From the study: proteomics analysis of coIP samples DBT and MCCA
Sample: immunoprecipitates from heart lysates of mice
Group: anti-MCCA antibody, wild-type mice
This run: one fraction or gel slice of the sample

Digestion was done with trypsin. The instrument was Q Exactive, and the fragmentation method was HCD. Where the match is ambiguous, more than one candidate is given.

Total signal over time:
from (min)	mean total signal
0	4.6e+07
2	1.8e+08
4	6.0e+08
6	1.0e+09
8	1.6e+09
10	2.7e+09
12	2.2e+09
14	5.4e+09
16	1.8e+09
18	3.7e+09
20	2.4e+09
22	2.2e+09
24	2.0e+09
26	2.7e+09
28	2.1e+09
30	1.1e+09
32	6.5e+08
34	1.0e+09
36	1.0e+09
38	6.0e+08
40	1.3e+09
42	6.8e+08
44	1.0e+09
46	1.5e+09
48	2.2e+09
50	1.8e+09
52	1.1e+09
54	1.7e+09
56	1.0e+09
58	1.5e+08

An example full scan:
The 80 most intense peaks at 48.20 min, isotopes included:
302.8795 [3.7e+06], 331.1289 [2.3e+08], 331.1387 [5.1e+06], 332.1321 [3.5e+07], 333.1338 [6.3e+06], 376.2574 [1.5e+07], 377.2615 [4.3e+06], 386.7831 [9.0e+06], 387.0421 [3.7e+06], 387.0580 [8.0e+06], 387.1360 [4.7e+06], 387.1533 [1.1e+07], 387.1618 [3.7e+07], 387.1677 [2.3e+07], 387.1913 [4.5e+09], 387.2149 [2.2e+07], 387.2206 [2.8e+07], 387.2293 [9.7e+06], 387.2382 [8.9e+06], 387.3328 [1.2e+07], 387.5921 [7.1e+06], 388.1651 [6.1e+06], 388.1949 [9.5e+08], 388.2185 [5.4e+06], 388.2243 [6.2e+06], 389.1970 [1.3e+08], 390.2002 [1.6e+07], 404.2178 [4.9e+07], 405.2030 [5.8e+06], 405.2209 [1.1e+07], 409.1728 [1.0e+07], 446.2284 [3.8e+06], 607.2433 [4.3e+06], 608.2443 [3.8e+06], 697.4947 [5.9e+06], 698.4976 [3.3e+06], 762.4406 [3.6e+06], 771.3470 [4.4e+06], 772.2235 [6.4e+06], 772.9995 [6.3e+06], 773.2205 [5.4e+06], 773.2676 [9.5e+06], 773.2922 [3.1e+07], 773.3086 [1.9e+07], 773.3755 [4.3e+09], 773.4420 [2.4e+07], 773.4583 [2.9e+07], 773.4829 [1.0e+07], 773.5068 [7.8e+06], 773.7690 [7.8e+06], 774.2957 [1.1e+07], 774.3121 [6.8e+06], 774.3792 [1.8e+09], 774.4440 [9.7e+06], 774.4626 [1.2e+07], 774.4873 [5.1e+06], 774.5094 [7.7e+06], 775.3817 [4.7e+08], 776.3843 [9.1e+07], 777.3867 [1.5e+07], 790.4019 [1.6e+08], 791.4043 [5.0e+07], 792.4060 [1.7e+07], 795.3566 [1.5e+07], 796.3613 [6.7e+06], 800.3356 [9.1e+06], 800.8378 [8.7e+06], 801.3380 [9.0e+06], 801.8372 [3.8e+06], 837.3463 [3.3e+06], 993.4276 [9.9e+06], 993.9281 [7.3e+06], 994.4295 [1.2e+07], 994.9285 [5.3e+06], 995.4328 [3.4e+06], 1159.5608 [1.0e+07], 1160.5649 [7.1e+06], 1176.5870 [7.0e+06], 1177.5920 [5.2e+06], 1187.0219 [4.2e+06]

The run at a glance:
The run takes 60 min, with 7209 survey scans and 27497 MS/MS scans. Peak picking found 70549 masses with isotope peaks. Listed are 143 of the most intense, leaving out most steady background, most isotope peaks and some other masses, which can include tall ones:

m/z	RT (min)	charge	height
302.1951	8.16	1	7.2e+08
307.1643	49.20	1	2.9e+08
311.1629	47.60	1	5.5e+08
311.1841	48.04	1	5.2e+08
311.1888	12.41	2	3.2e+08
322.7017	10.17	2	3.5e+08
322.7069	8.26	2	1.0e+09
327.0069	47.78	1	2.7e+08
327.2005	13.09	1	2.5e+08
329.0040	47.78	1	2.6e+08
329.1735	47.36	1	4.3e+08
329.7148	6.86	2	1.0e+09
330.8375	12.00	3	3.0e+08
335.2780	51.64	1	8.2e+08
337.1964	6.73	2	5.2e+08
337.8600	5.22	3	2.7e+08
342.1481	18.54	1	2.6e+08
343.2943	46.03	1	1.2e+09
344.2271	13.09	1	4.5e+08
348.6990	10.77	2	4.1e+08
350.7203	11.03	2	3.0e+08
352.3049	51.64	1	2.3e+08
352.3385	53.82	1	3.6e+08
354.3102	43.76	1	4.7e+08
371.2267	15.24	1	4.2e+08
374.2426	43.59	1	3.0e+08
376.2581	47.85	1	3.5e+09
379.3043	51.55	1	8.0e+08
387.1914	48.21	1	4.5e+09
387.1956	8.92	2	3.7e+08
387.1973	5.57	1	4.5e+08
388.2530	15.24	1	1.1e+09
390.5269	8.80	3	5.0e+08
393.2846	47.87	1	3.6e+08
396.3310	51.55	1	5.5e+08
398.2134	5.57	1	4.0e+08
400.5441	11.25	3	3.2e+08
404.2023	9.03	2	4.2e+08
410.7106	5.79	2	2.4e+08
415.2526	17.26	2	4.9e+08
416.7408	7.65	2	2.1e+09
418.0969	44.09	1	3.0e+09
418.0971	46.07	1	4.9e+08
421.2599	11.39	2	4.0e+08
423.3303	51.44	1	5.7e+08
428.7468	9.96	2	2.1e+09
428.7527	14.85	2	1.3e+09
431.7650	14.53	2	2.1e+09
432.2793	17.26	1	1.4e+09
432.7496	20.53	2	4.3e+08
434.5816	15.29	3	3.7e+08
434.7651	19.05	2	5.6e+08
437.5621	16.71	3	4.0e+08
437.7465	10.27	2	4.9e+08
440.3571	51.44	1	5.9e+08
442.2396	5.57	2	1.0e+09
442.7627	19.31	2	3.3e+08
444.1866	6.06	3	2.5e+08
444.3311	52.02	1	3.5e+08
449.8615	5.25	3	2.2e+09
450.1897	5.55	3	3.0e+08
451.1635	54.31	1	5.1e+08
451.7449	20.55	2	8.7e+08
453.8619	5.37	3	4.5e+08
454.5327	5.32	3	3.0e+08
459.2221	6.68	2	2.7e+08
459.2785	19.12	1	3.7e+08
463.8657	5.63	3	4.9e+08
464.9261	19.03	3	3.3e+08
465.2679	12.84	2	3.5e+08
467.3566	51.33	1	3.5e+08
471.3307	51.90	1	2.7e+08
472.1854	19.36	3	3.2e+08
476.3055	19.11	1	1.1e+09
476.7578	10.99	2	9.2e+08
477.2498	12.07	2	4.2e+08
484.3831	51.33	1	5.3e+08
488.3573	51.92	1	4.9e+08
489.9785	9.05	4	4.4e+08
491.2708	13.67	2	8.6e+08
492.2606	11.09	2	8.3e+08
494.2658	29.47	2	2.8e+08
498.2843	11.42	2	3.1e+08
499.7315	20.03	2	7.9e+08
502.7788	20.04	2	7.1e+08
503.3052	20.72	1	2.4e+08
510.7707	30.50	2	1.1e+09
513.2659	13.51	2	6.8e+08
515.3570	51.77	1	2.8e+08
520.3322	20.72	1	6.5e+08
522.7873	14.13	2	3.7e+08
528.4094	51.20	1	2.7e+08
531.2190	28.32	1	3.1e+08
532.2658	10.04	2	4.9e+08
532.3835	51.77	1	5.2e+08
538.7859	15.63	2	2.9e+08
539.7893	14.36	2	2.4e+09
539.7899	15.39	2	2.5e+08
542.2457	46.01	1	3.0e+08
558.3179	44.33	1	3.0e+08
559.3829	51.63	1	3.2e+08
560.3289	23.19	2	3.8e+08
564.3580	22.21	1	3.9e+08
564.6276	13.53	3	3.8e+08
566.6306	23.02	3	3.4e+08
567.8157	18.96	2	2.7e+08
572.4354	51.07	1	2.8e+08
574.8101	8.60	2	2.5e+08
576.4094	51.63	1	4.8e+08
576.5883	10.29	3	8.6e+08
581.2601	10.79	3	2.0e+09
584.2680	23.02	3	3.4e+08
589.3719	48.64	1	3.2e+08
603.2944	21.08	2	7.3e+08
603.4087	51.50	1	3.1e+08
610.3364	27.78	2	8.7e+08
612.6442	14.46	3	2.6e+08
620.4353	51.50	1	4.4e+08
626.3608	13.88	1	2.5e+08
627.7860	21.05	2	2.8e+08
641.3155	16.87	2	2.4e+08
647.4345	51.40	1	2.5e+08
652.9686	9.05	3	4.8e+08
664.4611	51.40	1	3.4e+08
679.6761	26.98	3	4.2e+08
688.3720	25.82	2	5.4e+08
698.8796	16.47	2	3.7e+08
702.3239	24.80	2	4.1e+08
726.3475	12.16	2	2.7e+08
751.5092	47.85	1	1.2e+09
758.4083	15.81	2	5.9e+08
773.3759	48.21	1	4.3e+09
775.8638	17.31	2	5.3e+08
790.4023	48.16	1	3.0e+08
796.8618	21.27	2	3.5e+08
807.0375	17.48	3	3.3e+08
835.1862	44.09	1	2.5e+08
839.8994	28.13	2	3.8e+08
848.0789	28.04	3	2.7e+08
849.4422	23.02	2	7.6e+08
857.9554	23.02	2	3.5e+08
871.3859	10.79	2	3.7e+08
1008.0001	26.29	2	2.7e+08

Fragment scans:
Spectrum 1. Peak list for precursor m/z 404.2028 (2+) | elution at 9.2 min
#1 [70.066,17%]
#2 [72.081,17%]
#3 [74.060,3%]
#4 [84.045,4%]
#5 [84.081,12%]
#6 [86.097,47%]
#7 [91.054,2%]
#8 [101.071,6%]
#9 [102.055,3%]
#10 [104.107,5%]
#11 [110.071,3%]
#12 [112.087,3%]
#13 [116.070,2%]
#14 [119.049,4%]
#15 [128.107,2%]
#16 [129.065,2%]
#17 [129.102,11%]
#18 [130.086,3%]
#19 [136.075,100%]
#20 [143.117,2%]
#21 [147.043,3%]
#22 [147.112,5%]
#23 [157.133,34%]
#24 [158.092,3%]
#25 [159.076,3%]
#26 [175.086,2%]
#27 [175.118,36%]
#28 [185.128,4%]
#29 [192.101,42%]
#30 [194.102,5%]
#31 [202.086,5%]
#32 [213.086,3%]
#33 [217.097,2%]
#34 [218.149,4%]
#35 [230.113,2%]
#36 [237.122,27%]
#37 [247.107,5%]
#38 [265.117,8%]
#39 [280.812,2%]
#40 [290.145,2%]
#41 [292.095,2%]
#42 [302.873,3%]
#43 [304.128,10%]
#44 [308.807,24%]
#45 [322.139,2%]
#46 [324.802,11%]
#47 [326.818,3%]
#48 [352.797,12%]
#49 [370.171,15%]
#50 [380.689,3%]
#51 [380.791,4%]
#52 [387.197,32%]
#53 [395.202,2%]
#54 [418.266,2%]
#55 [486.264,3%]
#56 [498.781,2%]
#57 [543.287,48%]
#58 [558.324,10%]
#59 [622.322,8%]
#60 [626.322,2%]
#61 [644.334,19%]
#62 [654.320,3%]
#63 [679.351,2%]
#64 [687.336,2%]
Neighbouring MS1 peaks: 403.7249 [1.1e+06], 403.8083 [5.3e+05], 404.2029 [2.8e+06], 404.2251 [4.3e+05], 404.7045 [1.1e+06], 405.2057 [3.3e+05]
Assigned peaks: imm(Y) (136.075), y(5) (543.287), y(1) (175.118), y(3) (387.197), a(2) (237.122), y(6) (644.334), imm(P) (70.066), imm(V) (72.081), y(3)-NH3 (370.171), b(3)-H2O (304.128), b(2) (265.117), b(2)-H2O (247.107), y(4) (486.264), imm(R-NH3) (112.087), PD internal (213.086), y(1)-NH3 (158.092), TG internal (159.076), imm(T) (74.060), b(3) (322.139), y(2) (290.145), y(6)-H2O (626.322)
Suggested sequence: YTGVPDR - very high, 99%

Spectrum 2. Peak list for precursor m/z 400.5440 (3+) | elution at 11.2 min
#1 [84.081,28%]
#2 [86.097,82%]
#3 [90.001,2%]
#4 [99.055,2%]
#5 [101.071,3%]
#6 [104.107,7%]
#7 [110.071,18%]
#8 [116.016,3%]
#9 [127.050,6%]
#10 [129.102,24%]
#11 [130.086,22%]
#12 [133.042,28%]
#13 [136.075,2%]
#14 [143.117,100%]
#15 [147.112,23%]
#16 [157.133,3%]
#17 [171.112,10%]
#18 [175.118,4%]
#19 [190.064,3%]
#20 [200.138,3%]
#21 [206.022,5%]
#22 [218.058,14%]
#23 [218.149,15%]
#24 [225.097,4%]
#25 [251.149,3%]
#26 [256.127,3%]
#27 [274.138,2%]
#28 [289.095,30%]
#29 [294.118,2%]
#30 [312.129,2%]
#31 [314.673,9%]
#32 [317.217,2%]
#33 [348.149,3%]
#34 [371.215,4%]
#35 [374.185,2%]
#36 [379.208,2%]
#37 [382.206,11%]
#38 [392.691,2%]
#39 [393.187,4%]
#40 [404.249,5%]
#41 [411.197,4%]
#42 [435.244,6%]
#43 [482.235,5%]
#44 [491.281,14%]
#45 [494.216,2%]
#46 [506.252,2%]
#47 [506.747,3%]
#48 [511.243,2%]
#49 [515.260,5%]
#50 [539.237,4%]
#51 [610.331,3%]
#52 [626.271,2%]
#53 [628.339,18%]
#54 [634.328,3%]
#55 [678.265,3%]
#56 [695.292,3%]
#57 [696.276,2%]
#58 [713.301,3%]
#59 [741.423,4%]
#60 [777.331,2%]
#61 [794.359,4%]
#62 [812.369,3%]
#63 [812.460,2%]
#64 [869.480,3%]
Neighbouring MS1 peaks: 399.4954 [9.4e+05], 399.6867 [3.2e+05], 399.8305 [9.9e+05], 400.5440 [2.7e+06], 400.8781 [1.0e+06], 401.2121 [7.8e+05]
Assigned peaks: a(2) (143.117), imm(L/I) (86.097), C(+57.02)GA internal (289.095), imm(C(cam)) (133.042), imm(K-NH3) (84.081), y(1)-H2O (129.102), y(1) (147.112), y(1)-NH3 (130.086), imm(H) (110.071), y(6) (628.339), y(2) (218.149), y(5) (491.281), C(+57.02)G internal (218.058), b(2) (171.112), y(6) 2+ (314.673), y(9) 2+ (435.244), y(10) 2+ (515.260), y(4) (404.249), y(7) (741.423), HS internal (225.097), y(7) 2+ (371.215), HSSV internal (411.197), C(+57.02)G-CO internal (190.064), y(10)-NH3 2+ (506.747), y(2)-H2O (200.138), y(9) (869.480), SSV-H2O internal (256.127), y(6)-H2O (610.331), IH internal (251.149), y(3) (317.217), SSV internal (274.138), y(10)-H2O 2+ (506.252), y(8) (812.460), HSS internal (312.129), GAIH internal (379.208), HSS-H2O internal (294.118)
Suggested sequence: GLC(+57.02)GAIHSSVAK - very high, 99%

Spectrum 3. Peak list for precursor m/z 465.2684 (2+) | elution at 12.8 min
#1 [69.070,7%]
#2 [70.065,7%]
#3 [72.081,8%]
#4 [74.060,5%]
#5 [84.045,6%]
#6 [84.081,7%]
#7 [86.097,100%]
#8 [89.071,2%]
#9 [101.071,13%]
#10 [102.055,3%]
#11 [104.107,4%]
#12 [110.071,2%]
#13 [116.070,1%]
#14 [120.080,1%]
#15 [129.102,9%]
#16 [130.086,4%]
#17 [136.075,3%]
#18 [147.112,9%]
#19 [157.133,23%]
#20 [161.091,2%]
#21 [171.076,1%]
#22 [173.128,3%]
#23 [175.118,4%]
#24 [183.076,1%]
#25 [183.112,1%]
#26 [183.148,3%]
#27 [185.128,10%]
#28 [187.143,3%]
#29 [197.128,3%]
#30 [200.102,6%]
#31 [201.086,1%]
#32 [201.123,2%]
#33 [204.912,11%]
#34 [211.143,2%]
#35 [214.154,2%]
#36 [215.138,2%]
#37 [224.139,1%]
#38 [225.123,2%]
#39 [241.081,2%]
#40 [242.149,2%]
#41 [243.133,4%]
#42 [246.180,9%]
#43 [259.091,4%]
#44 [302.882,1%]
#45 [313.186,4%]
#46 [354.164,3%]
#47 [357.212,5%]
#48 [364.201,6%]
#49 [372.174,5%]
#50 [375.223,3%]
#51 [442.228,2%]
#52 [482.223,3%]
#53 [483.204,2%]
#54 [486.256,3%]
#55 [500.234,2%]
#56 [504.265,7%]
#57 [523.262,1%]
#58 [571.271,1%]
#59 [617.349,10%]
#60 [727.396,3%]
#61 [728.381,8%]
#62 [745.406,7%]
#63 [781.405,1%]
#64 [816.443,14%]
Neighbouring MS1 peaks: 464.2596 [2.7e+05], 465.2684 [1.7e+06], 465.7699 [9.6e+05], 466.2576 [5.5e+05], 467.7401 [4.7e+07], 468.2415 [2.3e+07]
Assigned peaks: imm(L/I) (86.097), a(2) (157.133), y(7) (816.443), imm(Q) (101.071), b(2) (185.128), y(5) (617.349), y(1)-H2O (129.102), y(2) (246.180), y(1) (147.112), imm(V) (72.081), y(6)-NH3 (728.381), imm(K-NH3) (84.081), y(6) (745.406), y(4) (504.265), imm(E-H2O) (84.045), y(6)-H2O 2+ (364.201), AQ internal (200.102), y(3)-H2O (357.212), LEE internal (372.174), y(1)-NH3 (130.086), b(3) (313.186), LE internal (243.133), EE internal (259.091), y(3) (375.223), y(6)-H2O (727.396), y(4)-H2O (486.256), imm(E) (102.055), LEE-H2O internal (354.164), QLEE internal (500.234), AQLE internal (442.228), QL-CO internal (214.154), EE-H2O internal (241.081), QL internal (242.149), LE-H2O internal (225.123), LE-CO internal (215.138)
Suggested sequence: IAQLEEVK - very high, 99%

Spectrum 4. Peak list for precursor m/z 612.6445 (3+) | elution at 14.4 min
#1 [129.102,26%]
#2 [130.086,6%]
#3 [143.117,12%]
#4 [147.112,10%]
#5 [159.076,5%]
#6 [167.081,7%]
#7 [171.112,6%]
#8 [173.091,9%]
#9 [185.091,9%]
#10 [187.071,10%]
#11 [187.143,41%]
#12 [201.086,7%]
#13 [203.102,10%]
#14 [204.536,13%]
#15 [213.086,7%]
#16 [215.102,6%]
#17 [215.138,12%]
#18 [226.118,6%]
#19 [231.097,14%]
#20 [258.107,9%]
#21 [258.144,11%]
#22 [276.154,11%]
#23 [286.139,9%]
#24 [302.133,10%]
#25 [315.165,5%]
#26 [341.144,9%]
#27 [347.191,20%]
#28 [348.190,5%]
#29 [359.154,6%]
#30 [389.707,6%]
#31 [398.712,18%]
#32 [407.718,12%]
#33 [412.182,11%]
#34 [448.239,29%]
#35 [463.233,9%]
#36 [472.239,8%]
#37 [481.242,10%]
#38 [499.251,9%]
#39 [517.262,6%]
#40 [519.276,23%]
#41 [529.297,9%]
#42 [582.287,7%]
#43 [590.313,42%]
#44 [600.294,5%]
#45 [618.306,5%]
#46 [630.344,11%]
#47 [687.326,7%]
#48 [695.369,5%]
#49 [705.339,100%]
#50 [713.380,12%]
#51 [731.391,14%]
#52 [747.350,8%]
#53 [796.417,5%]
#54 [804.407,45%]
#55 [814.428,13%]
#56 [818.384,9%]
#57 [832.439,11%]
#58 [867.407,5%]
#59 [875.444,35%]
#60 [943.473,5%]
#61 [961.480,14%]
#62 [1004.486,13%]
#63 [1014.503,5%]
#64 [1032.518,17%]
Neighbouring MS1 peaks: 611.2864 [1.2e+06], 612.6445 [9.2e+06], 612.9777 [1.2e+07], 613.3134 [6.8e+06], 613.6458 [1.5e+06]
Assigned peaks: y(7) (705.339), y(8) (804.407), y(6) (590.313), a(2) (187.143), y(9) (875.444), y(4) (448.239), y(1)-H2O (129.102), y(5) (519.276), y(3) (347.191), b(10) (1032.518), ET internal (231.097), b(7) (731.391), b(9) (961.480), b(8)-H2O (814.428), y(10) (1004.486), b(8)-H2O 2+ (407.718), b(2) (215.138), AV-CO internal (143.117), b(7)-H2O (713.380), b(8) (832.439), y(2)-H2O (258.144), b(6) (630.344), y(2) (276.154), TEA internal (302.133), GE internal (187.071), TT internal (203.102), b(9) 2+ (481.242), y(1) (147.112), AVD internal (286.139), AT internal (173.091), b(5) (529.297), DAA internal (258.107), TT-H2O internal (185.091), y(15) 2+ (747.350), b(9)-H2O 2+ (472.239), ET-H2O internal (213.086), EA internal (201.086), y(7)-H2O (687.326), y(1)-NH3 (130.086), AV internal (171.112), VD internal (215.102), DAAT internal (359.154), GE-CO internal (159.076), b(10)-H2O (1014.503), b(9)-H2O (943.473), KGE internal (315.165)
Suggested sequence: TLKGETTTEAVDAATAEK - very high, 99%

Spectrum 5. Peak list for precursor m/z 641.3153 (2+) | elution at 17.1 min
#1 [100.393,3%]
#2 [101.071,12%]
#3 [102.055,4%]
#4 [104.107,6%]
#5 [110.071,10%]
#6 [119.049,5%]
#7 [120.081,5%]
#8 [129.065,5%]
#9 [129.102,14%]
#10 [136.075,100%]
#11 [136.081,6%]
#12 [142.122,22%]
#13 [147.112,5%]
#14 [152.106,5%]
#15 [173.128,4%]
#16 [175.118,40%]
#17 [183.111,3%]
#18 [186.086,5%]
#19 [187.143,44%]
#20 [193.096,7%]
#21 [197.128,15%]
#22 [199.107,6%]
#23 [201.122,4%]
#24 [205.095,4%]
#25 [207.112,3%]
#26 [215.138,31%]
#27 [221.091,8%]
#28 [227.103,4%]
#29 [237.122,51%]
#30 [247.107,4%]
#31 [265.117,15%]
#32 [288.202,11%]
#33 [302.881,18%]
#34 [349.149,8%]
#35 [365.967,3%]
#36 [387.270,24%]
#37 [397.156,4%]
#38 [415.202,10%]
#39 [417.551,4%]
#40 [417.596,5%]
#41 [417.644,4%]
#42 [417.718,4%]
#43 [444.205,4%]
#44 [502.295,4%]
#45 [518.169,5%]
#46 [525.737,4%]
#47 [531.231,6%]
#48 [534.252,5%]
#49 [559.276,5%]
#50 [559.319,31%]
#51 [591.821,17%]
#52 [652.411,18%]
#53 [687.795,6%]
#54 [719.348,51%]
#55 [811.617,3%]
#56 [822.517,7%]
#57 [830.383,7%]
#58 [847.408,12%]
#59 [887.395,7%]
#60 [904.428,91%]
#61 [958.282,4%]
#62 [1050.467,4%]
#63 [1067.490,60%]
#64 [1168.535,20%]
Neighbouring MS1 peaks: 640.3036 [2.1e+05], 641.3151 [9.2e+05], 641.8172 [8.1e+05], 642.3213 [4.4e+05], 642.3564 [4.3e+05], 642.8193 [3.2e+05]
Assigned peaks: imm(Y) (136.075), y(8) (904.428), y(9) (1067.490), TY-CO internal (237.122), y(6) (719.348), a(2) (187.143), y(1) (175.118), b(2) (215.138), y(5) (559.319), y(3) (387.270), y(10) (1168.535), b(2)-H2O (197.128), TY internal (265.117), y(7) (847.408), imm(Q) (101.071), y(2) (288.202), y(7)-H2O 2+ (415.202), YG internal (221.091), YGQ internal (349.149), y(8)-NH3 (887.395), YG-CO internal (193.096), y(7)-NH3 (830.383), GQ internal (186.086), y(9) 2+ (534.252), y(9)-NH3 (1050.467), y(4) (502.295), y(8)-NH3 2+ (444.205), TY-H2O internal (247.107), y(9)-NH3 2+ (525.737)
Suggested sequence: ITYGQC(+57.02)GDVLR - very high, 99%

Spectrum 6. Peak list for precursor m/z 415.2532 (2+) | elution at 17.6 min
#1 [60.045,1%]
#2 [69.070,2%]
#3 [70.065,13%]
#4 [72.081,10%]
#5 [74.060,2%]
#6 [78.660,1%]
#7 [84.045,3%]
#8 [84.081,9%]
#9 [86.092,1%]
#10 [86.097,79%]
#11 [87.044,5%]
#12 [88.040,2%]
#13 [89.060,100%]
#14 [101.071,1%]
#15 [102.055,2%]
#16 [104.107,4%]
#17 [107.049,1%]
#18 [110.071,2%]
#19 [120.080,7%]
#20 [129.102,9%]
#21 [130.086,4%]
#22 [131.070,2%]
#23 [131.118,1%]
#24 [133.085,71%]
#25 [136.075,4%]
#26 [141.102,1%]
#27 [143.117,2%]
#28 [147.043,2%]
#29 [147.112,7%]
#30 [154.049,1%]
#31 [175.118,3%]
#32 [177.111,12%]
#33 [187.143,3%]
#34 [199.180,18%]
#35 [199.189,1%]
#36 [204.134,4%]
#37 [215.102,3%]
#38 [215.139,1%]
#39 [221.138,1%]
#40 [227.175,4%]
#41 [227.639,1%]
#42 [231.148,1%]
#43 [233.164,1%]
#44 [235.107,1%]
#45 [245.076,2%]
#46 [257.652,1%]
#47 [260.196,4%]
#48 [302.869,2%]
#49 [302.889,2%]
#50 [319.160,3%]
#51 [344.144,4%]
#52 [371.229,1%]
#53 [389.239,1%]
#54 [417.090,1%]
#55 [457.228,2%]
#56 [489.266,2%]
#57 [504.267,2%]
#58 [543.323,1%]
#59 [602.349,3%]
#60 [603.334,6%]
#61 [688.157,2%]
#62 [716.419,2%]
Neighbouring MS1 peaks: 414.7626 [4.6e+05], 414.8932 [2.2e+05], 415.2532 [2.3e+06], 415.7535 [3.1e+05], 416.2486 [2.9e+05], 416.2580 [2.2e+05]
Assigned peaks: imm(L/I) (86.097), a(2) (199.180), imm(V) (72.081), imm(K-NH3) (84.081), y(1)-H2O (129.102), y(1) (147.112), y(5) (603.334), VDE internal (344.144), y(1)-NH3 (130.086), y(2) (260.196), b(2) (227.175), imm(E-H2O) (84.045), IVDE internal (457.228), y(6) (716.419), y(4) (504.267), imm(E) (102.055), imm(D) (88.040), y(3) (389.239), y(3)-H2O (371.229)
Suggested sequence: IIVDELK - very high, 99%

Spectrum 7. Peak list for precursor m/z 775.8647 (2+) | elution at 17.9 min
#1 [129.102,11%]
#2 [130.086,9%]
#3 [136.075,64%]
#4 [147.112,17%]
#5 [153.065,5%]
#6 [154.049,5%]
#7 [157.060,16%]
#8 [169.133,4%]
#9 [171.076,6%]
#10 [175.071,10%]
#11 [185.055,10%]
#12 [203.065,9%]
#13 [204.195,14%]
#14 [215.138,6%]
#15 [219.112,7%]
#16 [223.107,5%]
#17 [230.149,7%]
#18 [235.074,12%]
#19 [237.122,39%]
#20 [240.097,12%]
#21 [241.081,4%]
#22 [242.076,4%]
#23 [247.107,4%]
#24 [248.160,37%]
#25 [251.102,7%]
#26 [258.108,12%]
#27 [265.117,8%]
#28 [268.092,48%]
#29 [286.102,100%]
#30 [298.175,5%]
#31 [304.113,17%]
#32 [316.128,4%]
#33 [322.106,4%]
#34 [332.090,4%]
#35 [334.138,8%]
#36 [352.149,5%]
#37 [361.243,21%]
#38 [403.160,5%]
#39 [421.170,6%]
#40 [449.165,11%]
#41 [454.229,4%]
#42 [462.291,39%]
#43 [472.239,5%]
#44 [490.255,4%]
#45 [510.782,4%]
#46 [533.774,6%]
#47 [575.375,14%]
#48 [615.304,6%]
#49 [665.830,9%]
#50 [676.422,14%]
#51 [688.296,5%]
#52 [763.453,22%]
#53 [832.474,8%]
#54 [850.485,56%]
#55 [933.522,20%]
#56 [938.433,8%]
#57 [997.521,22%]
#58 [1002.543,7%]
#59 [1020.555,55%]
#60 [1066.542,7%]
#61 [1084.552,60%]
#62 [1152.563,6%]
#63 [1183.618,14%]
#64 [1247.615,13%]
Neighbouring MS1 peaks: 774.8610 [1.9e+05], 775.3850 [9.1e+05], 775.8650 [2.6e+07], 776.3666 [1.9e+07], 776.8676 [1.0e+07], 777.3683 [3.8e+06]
Assigned peaks: b(3)-H2O (286.102), imm(Y) (136.075), y(10) (1084.552), y(8) (850.485), y(10)-CH4SO (1020.555), y(4) (462.291), TY-CO internal (237.122), y(2) (248.160), y(9) (997.521), y(7) (763.453), y(3) (361.243), y(9)-CH4SO (933.522), b(3) (304.113), y(1) (147.112), y(5) (575.375), y(11)-CH4SO (1183.618), y(6) (676.422), y(11) (1247.615), SM(+15.99) internal (235.074), y(1)-H2O (129.102), b(4)-H2O (449.165), b(2)-H2O (185.055), a(2) (175.071), b(2) (203.065), y(1)-NH3 (130.086), y(12)-H2O 2+ (665.830), TY internal (265.117), y(8)-H2O (832.474), STY-H2O internal (334.138), YS internal (251.102), y(10)-H2O (1066.542), y(2)-H2O (230.149), TL internal (215.138), y(11)-H2O 2+ (615.304), y(10)-H2O 2+ (533.774), YS-CO internal (223.107), STY internal (352.149), SM(+15.99)S internal (322.106), TY-H2O internal (247.107), y(9)-H2O 2+ (490.255)
Suggested sequence: DSTYSM(+15.99)SSTLTLTK - very high, 99%

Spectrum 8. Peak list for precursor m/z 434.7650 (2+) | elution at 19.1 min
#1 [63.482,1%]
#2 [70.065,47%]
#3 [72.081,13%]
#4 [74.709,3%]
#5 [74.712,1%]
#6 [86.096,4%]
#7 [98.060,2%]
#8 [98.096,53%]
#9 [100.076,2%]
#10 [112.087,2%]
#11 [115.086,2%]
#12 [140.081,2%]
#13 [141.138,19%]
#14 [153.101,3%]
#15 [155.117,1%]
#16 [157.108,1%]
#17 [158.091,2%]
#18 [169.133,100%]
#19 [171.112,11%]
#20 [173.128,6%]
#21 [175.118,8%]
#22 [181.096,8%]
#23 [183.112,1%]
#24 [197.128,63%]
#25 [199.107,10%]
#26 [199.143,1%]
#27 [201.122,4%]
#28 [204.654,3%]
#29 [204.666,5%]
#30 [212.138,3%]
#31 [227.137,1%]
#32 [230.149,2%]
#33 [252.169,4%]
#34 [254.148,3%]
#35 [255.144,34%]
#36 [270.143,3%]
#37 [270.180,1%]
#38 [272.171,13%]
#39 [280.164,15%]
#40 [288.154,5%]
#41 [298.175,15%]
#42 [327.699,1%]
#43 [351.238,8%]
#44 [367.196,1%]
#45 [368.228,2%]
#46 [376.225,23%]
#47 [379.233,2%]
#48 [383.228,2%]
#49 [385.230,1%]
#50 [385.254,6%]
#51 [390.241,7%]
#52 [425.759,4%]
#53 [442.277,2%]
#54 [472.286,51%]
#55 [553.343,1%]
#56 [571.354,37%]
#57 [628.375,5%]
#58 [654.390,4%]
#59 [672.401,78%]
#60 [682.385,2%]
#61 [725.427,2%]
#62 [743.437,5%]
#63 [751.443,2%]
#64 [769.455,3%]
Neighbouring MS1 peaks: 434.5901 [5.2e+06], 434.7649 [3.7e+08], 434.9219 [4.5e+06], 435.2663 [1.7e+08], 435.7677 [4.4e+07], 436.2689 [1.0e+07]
Assigned peaks: a(2) (169.133), y(6) (672.401), b(2) (197.128), a(1) (98.096), y(4) (472.286), imm(P) (70.065), y(5) (571.354), y(2)-NH3 (255.144), b(3)-H2O (280.164), b(3) (298.175), imm(V) (72.081), y(2) (272.171), y(1) (175.118), y(3) (385.254), TV-CO internal (173.128), TVS internal (288.154), y(7) (743.437), imm(L/I) (86.096), TV internal (201.122), y(6)-H2O (654.390), prec-H2O 2+ (425.759), TVS-H2O internal (270.143), y(3)-NH3 (368.228), y(1)-NH3 (158.091), y(7)-H2O (725.427), b(4)-H2O (379.233), imm(R-NH3) (112.087), TV-H2O internal (183.112), y(6)-H2O 2+ (327.699), y(5)-H2O (553.343), a(3) (270.180), y(1)-H2O (157.108)
Suggested sequence: (+26.02)-VATVSLPR - moderate, 75%

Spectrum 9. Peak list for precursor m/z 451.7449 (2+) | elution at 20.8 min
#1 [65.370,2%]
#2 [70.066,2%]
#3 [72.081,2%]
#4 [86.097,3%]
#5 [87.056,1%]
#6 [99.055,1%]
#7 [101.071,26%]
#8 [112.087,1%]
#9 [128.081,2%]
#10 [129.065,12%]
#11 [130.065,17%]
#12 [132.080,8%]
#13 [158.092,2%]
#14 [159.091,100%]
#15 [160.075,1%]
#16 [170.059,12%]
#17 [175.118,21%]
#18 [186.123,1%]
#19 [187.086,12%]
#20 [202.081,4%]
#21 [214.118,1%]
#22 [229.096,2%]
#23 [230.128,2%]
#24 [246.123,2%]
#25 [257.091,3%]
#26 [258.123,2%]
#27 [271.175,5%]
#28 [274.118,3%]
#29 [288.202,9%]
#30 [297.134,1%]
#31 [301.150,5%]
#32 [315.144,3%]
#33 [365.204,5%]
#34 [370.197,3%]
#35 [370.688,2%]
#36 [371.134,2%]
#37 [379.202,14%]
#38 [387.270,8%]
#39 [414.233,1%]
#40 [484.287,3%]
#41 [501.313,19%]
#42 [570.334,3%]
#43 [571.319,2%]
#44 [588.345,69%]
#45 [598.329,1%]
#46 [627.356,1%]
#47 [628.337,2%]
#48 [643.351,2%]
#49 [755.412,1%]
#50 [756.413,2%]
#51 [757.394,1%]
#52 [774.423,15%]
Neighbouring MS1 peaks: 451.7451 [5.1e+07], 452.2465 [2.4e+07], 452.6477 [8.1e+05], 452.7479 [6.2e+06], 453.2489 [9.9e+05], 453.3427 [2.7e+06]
Assigned peaks: imm(W) (159.091), y(5) (588.345), a(2) (101.071), y(1) (175.118), y(4) (501.313), y(6) (774.423), y(6)-NH3 2+ (379.202), b(2) (129.065), y(2) (288.202), y(3) (387.270), y(2)-NH3 (271.175), SNV internal (301.150), SN internal (202.081), imm(L/I) (86.097), b(3) (315.144), WS internal (274.118), y(4)-NH3 (484.287), y(5)-H2O (570.334), y(1)-NH3 (158.092), y(5)-NH3 (571.319), AW internal (258.123), imm(V) (72.081), y(6)-H2O (756.413), AW-CO internal (230.128), WS-CO internal (246.123), b(3)-H2O (297.134), y(6)-NH3 (757.394), y(7)-H2O 2+ (414.233), NV internal (214.118), imm(N) (87.056), imm(R-NH3) (112.087), NV-CO internal (186.123)
Suggested sequence: GAWSNVLR - very high, 99%

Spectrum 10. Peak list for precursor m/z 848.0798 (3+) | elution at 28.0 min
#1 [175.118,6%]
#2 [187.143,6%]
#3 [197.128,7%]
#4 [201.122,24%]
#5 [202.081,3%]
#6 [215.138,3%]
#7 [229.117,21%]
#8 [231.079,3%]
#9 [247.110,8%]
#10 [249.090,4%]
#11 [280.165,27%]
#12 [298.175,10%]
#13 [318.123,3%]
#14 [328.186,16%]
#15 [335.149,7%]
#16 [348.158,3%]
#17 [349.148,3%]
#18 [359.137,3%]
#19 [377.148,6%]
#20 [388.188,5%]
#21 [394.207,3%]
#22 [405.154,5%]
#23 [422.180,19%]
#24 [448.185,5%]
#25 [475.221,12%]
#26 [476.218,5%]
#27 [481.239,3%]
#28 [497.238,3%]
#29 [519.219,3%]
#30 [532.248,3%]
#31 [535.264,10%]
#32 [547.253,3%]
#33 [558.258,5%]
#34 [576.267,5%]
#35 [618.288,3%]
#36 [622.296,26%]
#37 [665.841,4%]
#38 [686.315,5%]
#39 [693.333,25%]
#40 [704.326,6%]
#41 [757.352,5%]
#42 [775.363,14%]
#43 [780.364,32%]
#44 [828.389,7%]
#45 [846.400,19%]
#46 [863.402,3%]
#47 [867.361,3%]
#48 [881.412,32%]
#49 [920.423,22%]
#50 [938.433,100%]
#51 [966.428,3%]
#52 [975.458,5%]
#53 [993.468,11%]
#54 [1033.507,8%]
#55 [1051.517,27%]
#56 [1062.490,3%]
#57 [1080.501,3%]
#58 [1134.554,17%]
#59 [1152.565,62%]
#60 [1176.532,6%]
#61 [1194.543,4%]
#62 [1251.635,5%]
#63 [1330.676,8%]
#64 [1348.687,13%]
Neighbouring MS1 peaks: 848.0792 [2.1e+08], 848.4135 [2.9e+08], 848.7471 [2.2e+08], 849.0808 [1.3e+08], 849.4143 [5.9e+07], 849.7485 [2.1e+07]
Assigned peaks: y(9) (938.433), y(11) (1152.565), y(7) (780.364), y(8) (881.412), PVT-H2O internal (280.165), y(10) (1051.517), y(5) (622.296), y(6) (693.333), a(2) (201.122), y(9)-H2O (920.423), b(2) (229.117), y(3) (422.180), b(8) (846.400), y(11)-H2O (1134.554), b(3) (328.186), b(7) (775.363), y(13) (1348.687), b(4) (475.221), b(9) (993.468), y(4) (535.264), PVT internal (298.175), y(10)-H2O (1033.507), y(13)-H2O (1330.676), VM(+15.99) internal (247.110), b(8)-H2O (828.389), PV internal (197.128), y(2) (335.149), y(1) (175.118), TL-CO internal (187.143), M(+15.99)TQ internal (377.148), b(6) (704.326), b(11)-H2O (1176.532), y(3)-NH3 (405.154), VM(+15.99)TQ internal (476.218), b(5) (576.267), b(9)-H2O (975.458), b(7)-H2O (757.352), b(5)-H2O (558.258), y(12) (1251.635), M(+15.99)TQA internal (448.185), b(6)-H2O (686.315), y(13)-H2O 2+ (665.841), b(11) (1194.543), M(+15.99)T internal (249.090), y(2)-NH3 (318.123), VM(+15.99)T internal (348.158), b(10) (1080.501), SN internal (202.081), y(8)-H2O (863.402), b(10)-H2O (1062.490), M(+15.99)TQ-H2O internal (359.137), TL internal (215.138), FSN internal (349.148), M(+15.99)T-H2O internal (231.079)
Suggested sequence: DIVM(+15.99)TQAAFSNPVTLGTSASISC(+57.02)R - moderate, 75%

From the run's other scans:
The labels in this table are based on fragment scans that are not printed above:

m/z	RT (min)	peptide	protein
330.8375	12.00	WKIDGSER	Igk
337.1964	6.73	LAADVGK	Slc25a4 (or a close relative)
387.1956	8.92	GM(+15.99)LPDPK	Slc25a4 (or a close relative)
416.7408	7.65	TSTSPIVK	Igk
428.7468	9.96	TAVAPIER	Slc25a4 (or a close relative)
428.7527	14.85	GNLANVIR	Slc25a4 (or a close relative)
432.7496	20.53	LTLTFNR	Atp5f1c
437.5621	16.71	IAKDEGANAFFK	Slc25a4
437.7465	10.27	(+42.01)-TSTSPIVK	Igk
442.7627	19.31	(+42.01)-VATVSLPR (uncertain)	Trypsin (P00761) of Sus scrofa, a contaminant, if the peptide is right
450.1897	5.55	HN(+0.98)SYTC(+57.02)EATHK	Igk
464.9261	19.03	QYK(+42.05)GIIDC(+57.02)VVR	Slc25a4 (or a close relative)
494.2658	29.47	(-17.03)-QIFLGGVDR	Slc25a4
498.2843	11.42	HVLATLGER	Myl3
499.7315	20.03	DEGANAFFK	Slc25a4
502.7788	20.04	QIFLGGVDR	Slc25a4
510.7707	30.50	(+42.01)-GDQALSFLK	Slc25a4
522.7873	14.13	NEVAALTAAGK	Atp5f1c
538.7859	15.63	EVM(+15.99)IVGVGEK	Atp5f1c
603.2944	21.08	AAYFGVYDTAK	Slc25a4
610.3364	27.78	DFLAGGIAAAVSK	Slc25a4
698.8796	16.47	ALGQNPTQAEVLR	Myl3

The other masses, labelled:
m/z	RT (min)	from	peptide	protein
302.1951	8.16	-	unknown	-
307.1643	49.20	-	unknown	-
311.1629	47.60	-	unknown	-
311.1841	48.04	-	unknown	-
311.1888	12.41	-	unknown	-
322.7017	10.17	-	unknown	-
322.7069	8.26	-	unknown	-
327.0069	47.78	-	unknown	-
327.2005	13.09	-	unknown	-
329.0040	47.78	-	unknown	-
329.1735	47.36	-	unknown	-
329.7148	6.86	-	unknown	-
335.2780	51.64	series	likely an ethoxylated polymer, one of a series with steps of C2H4O	-
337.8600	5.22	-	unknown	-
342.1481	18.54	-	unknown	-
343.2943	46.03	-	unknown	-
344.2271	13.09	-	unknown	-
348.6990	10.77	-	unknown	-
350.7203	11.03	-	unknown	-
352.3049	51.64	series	likely an ethoxylated polymer, one of a series with steps of C2H4O	-
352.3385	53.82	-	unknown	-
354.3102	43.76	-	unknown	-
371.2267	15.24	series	likely an ethoxylated polymer, one of a series with steps of C2H4O	-
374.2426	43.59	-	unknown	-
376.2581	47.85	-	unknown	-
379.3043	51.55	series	likely an ethoxylated polymer, one of a series with steps of C2H4O	-
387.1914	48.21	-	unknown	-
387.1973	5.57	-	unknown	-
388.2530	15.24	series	likely an ethoxylated polymer, one of a series with steps of C2H4O	-
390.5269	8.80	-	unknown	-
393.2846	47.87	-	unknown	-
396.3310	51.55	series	likely an ethoxylated polymer, one of a series with steps of C2H4O	-
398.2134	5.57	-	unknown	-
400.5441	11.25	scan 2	GLC(+57.02)GAIHSSVAK	Atp5f1c
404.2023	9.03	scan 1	YTGVPDR	Ig kappa chain V-V region MOPC 21 (P01634) (or a close relative)
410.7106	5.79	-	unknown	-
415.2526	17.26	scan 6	IIVDELK	Rack1 (or a close relative)
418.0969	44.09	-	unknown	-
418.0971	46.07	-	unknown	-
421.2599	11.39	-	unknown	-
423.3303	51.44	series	likely an ethoxylated polymer, one of a series with steps of C2H4O	-
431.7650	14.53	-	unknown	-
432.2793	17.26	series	likely an ethoxylated polymer, one of a series with steps of C2H4O	-
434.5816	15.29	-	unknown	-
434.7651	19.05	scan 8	(+26.02)-VATVSLPR (uncertain)	Trypsin (P00761) of Sus scrofa, a contaminant, if the peptide is right
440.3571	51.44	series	likely an ethoxylated polymer, one of a series with steps of C2H4O	-
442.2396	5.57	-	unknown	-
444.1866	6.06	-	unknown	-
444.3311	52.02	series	likely an ethoxylated polymer, one of a series with steps of C2H4O	-
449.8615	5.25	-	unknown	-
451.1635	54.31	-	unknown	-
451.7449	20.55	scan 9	GAWSNVLR	Slc25a4 (or a close relative)
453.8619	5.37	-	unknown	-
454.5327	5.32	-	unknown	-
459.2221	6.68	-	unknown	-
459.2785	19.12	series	likely an ethoxylated polymer, one of a series with steps of C2H4O	-
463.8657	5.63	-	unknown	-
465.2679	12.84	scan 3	IAQLEEVK	Atp5pb
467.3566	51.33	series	likely an ethoxylated polymer, one of a series with steps of C2H4O	-
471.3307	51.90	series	likely an ethoxylated polymer, one of a series with steps of C2H4O	-
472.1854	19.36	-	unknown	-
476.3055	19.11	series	likely an ethoxylated polymer, one of a series with steps of C2H4O	-
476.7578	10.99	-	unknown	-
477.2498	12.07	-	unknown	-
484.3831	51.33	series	likely an ethoxylated polymer, one of a series with steps of C2H4O	-
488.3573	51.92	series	likely an ethoxylated polymer, one of a series with steps of C2H4O	-
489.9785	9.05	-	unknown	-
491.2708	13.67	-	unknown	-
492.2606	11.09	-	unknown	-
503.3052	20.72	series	likely an ethoxylated polymer, one of a series with steps of C2H4O	-
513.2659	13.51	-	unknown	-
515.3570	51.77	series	likely an ethoxylated polymer, one of a series with steps of C2H4O	-
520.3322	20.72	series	likely an ethoxylated polymer, one of a series with steps of C2H4O	-
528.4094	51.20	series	likely an ethoxylated polymer, one of a series with steps of C2H4O	-
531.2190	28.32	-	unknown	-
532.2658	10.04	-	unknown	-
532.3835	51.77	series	likely an ethoxylated polymer, one of a series with steps of C2H4O	-
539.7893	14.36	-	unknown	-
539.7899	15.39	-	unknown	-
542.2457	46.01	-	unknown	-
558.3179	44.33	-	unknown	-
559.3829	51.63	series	likely an ethoxylated polymer, one of a series with steps of C2H4O	-
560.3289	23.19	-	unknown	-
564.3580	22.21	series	likely an ethoxylated polymer, one of a series with steps of C2H4O	-
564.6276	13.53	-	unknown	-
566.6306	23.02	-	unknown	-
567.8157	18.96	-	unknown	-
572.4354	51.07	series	likely an ethoxylated polymer, one of a series with steps of C2H4O	-
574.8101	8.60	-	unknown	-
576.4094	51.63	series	likely an ethoxylated polymer, one of a series with steps of C2H4O	-
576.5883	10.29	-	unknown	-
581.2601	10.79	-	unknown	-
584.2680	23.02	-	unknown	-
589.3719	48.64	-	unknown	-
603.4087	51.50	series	likely an ethoxylated polymer, one of a series with steps of C2H4O	-
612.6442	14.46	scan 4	TLKGETTTEAVDAATAEK	spg of Streptococcus sp., a contaminant
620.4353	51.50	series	likely an ethoxylated polymer, one of a series with steps of C2H4O	-
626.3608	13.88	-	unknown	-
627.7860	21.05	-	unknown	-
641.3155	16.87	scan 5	ITYGQC(+57.02)GDVLR	Myl3 (or a close relative)
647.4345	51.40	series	likely an ethoxylated polymer, one of a series with steps of C2H4O	-
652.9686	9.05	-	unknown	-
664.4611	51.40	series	likely an ethoxylated polymer, one of a series with steps of C2H4O	-
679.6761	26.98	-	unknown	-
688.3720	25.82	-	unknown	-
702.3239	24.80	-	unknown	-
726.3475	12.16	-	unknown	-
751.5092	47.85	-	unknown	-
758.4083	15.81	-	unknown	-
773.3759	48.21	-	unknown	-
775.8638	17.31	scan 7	DSTYSM(+15.99)SSTLTLTK	Igk
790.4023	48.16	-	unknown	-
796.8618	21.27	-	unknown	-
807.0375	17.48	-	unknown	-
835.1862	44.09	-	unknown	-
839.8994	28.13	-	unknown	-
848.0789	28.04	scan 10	DIVM(+15.99)TQAAFSNPVTLGTSASISC(+57.02)R (uncertain)	a variant or close relative of Ig kappa chain V-II region 2S1.3 (P01629), if the peptide is right
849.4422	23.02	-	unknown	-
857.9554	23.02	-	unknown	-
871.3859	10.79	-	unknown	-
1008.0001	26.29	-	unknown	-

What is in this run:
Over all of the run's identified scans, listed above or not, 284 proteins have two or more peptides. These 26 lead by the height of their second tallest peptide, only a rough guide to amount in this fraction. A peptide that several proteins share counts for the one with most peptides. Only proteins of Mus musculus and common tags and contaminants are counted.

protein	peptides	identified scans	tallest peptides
ADP/ATP translocase 1 (Slc25a4, P48962)	51	201	2.1e+09 1.4e+09 1.3e+09
Igk protein (Igk, Q58EU8)	45	189	2.1e+09 5.3e+08 4.5e+08
ATP synthase F(1) complex subunit gamma, mitochondrial (Atp5f1c, Q91VR2)	22	68	4.3e+08 3.7e+08 3.2e+08
Myosin light chain 3 (Myl3, P09542)	17	62	3.7e+08 3.1e+08 2.4e+08
Alpha-crystallin B chain (Cryab, P23927)	19	61	2.2e+08 1.6e+08 1.5e+08
Cytochrome b-c1 complex subunit Rieske, mitochondrial (Uqcrfs1, Q9CR68)	13	39	1.7e+08 1.5e+08 1.1e+08
Solute carrier family 25 member 3 (Slc25a3, Q8VEM8)	15	43	2.0e+08 1.1e+08 9.9e+07
ATP synthase peripheral stalk subunit b, mitochondrial (Atp5pb, Q9CQQ7)	19	42	3.5e+08 1.1e+08 9.1e+07
Keratin, type I cytoskeletal 10 (KRT10, P13645, Homo sapiens), a common contaminant	31	56	1.2e+08 1.0e+08 6.6e+07
Trypsin (P00761, Sus scrofa), a common contaminant	10	54	5.1e+09 9.5e+07 1.9e+07
ADP/ATP translocase 2 (Slc25a5, P51881)	10	23	1.4e+08 9.0e+07 8.2e+07
Ig kappa chain V-II region 2S1.3 (P01629)	19	44	2.7e+08 8.8e+07 7.0e+07
ATP synthase peripheral stalk subunit OSCP, mitochondrial (Atp5po, Q9DB20)	15	43	1.1e+08 8.5e+07 8.0e+07
Immunoglobulin heavy constant gamma 2A (Ighg2a, P01865) (or a close relative)	10	36	9.4e+07 8.0e+07 3.5e+07
Keratin, type II cytoskeletal 1 (KRT1, P04264, Homo sapiens), a common contaminant	35	64	7.9e+07 7.5e+07 7.4e+07
Immunoglobulin G-binding protein G (spg, P06654, Streptococcus sp.), a common contaminant	14	44	2.6e+08 7.4e+07 6.1e+07
Mitochondrial 2-oxoglutarate/malate carrier protein (Slc25a11, Q9CR62)	19	49	1.6e+08 6.3e+07 6.2e+07
Electron transfer flavoprotein subunit beta (Etfb, Q9DCW4)	15	30	6.0e+07 5.6e+07 3.4e+07
Enoyl-CoA delta isomerase 1, mitochondrial (Eci1, P42125)	12	40	7.5e+07 5.1e+07 4.6e+07
Cysteine and glycine-rich protein 3 (Csrp3, P50462)	12	24	6.4e+07 5.0e+07 4.0e+07
Small ribosomal subunit protein eS4 (Rps4x, P62702)	18	37	9.3e+07 4.3e+07 3.2e+07
Mitochondrial carnitine/acylcarnitine carrier protein (Slc25a20, Q9Z2Z6)	19	26	4.6e+07 4.3e+07 4.1e+07
Troponin I, cardiac muscle (Tnni3, P48787)	12	21	5.1e+07 4.1e+07 3.2e+07
Keratin, type I cytoskeletal 9 (KRT9, P35527, Homo sapiens), a common contaminant	16	23	4.4e+07 4.0e+07 1.4e+07
Glutamine amidotransferase-like class 1 domain-containing protein 3, mitochondrial (Gatd3, Q9D172)	8	14	4.1e+07 3.3e+07 2.4e+07
GTP-binding nuclear protein Ran (Ran, P62827)	9	11	5.1e+07 3.3e+07 1.5e+07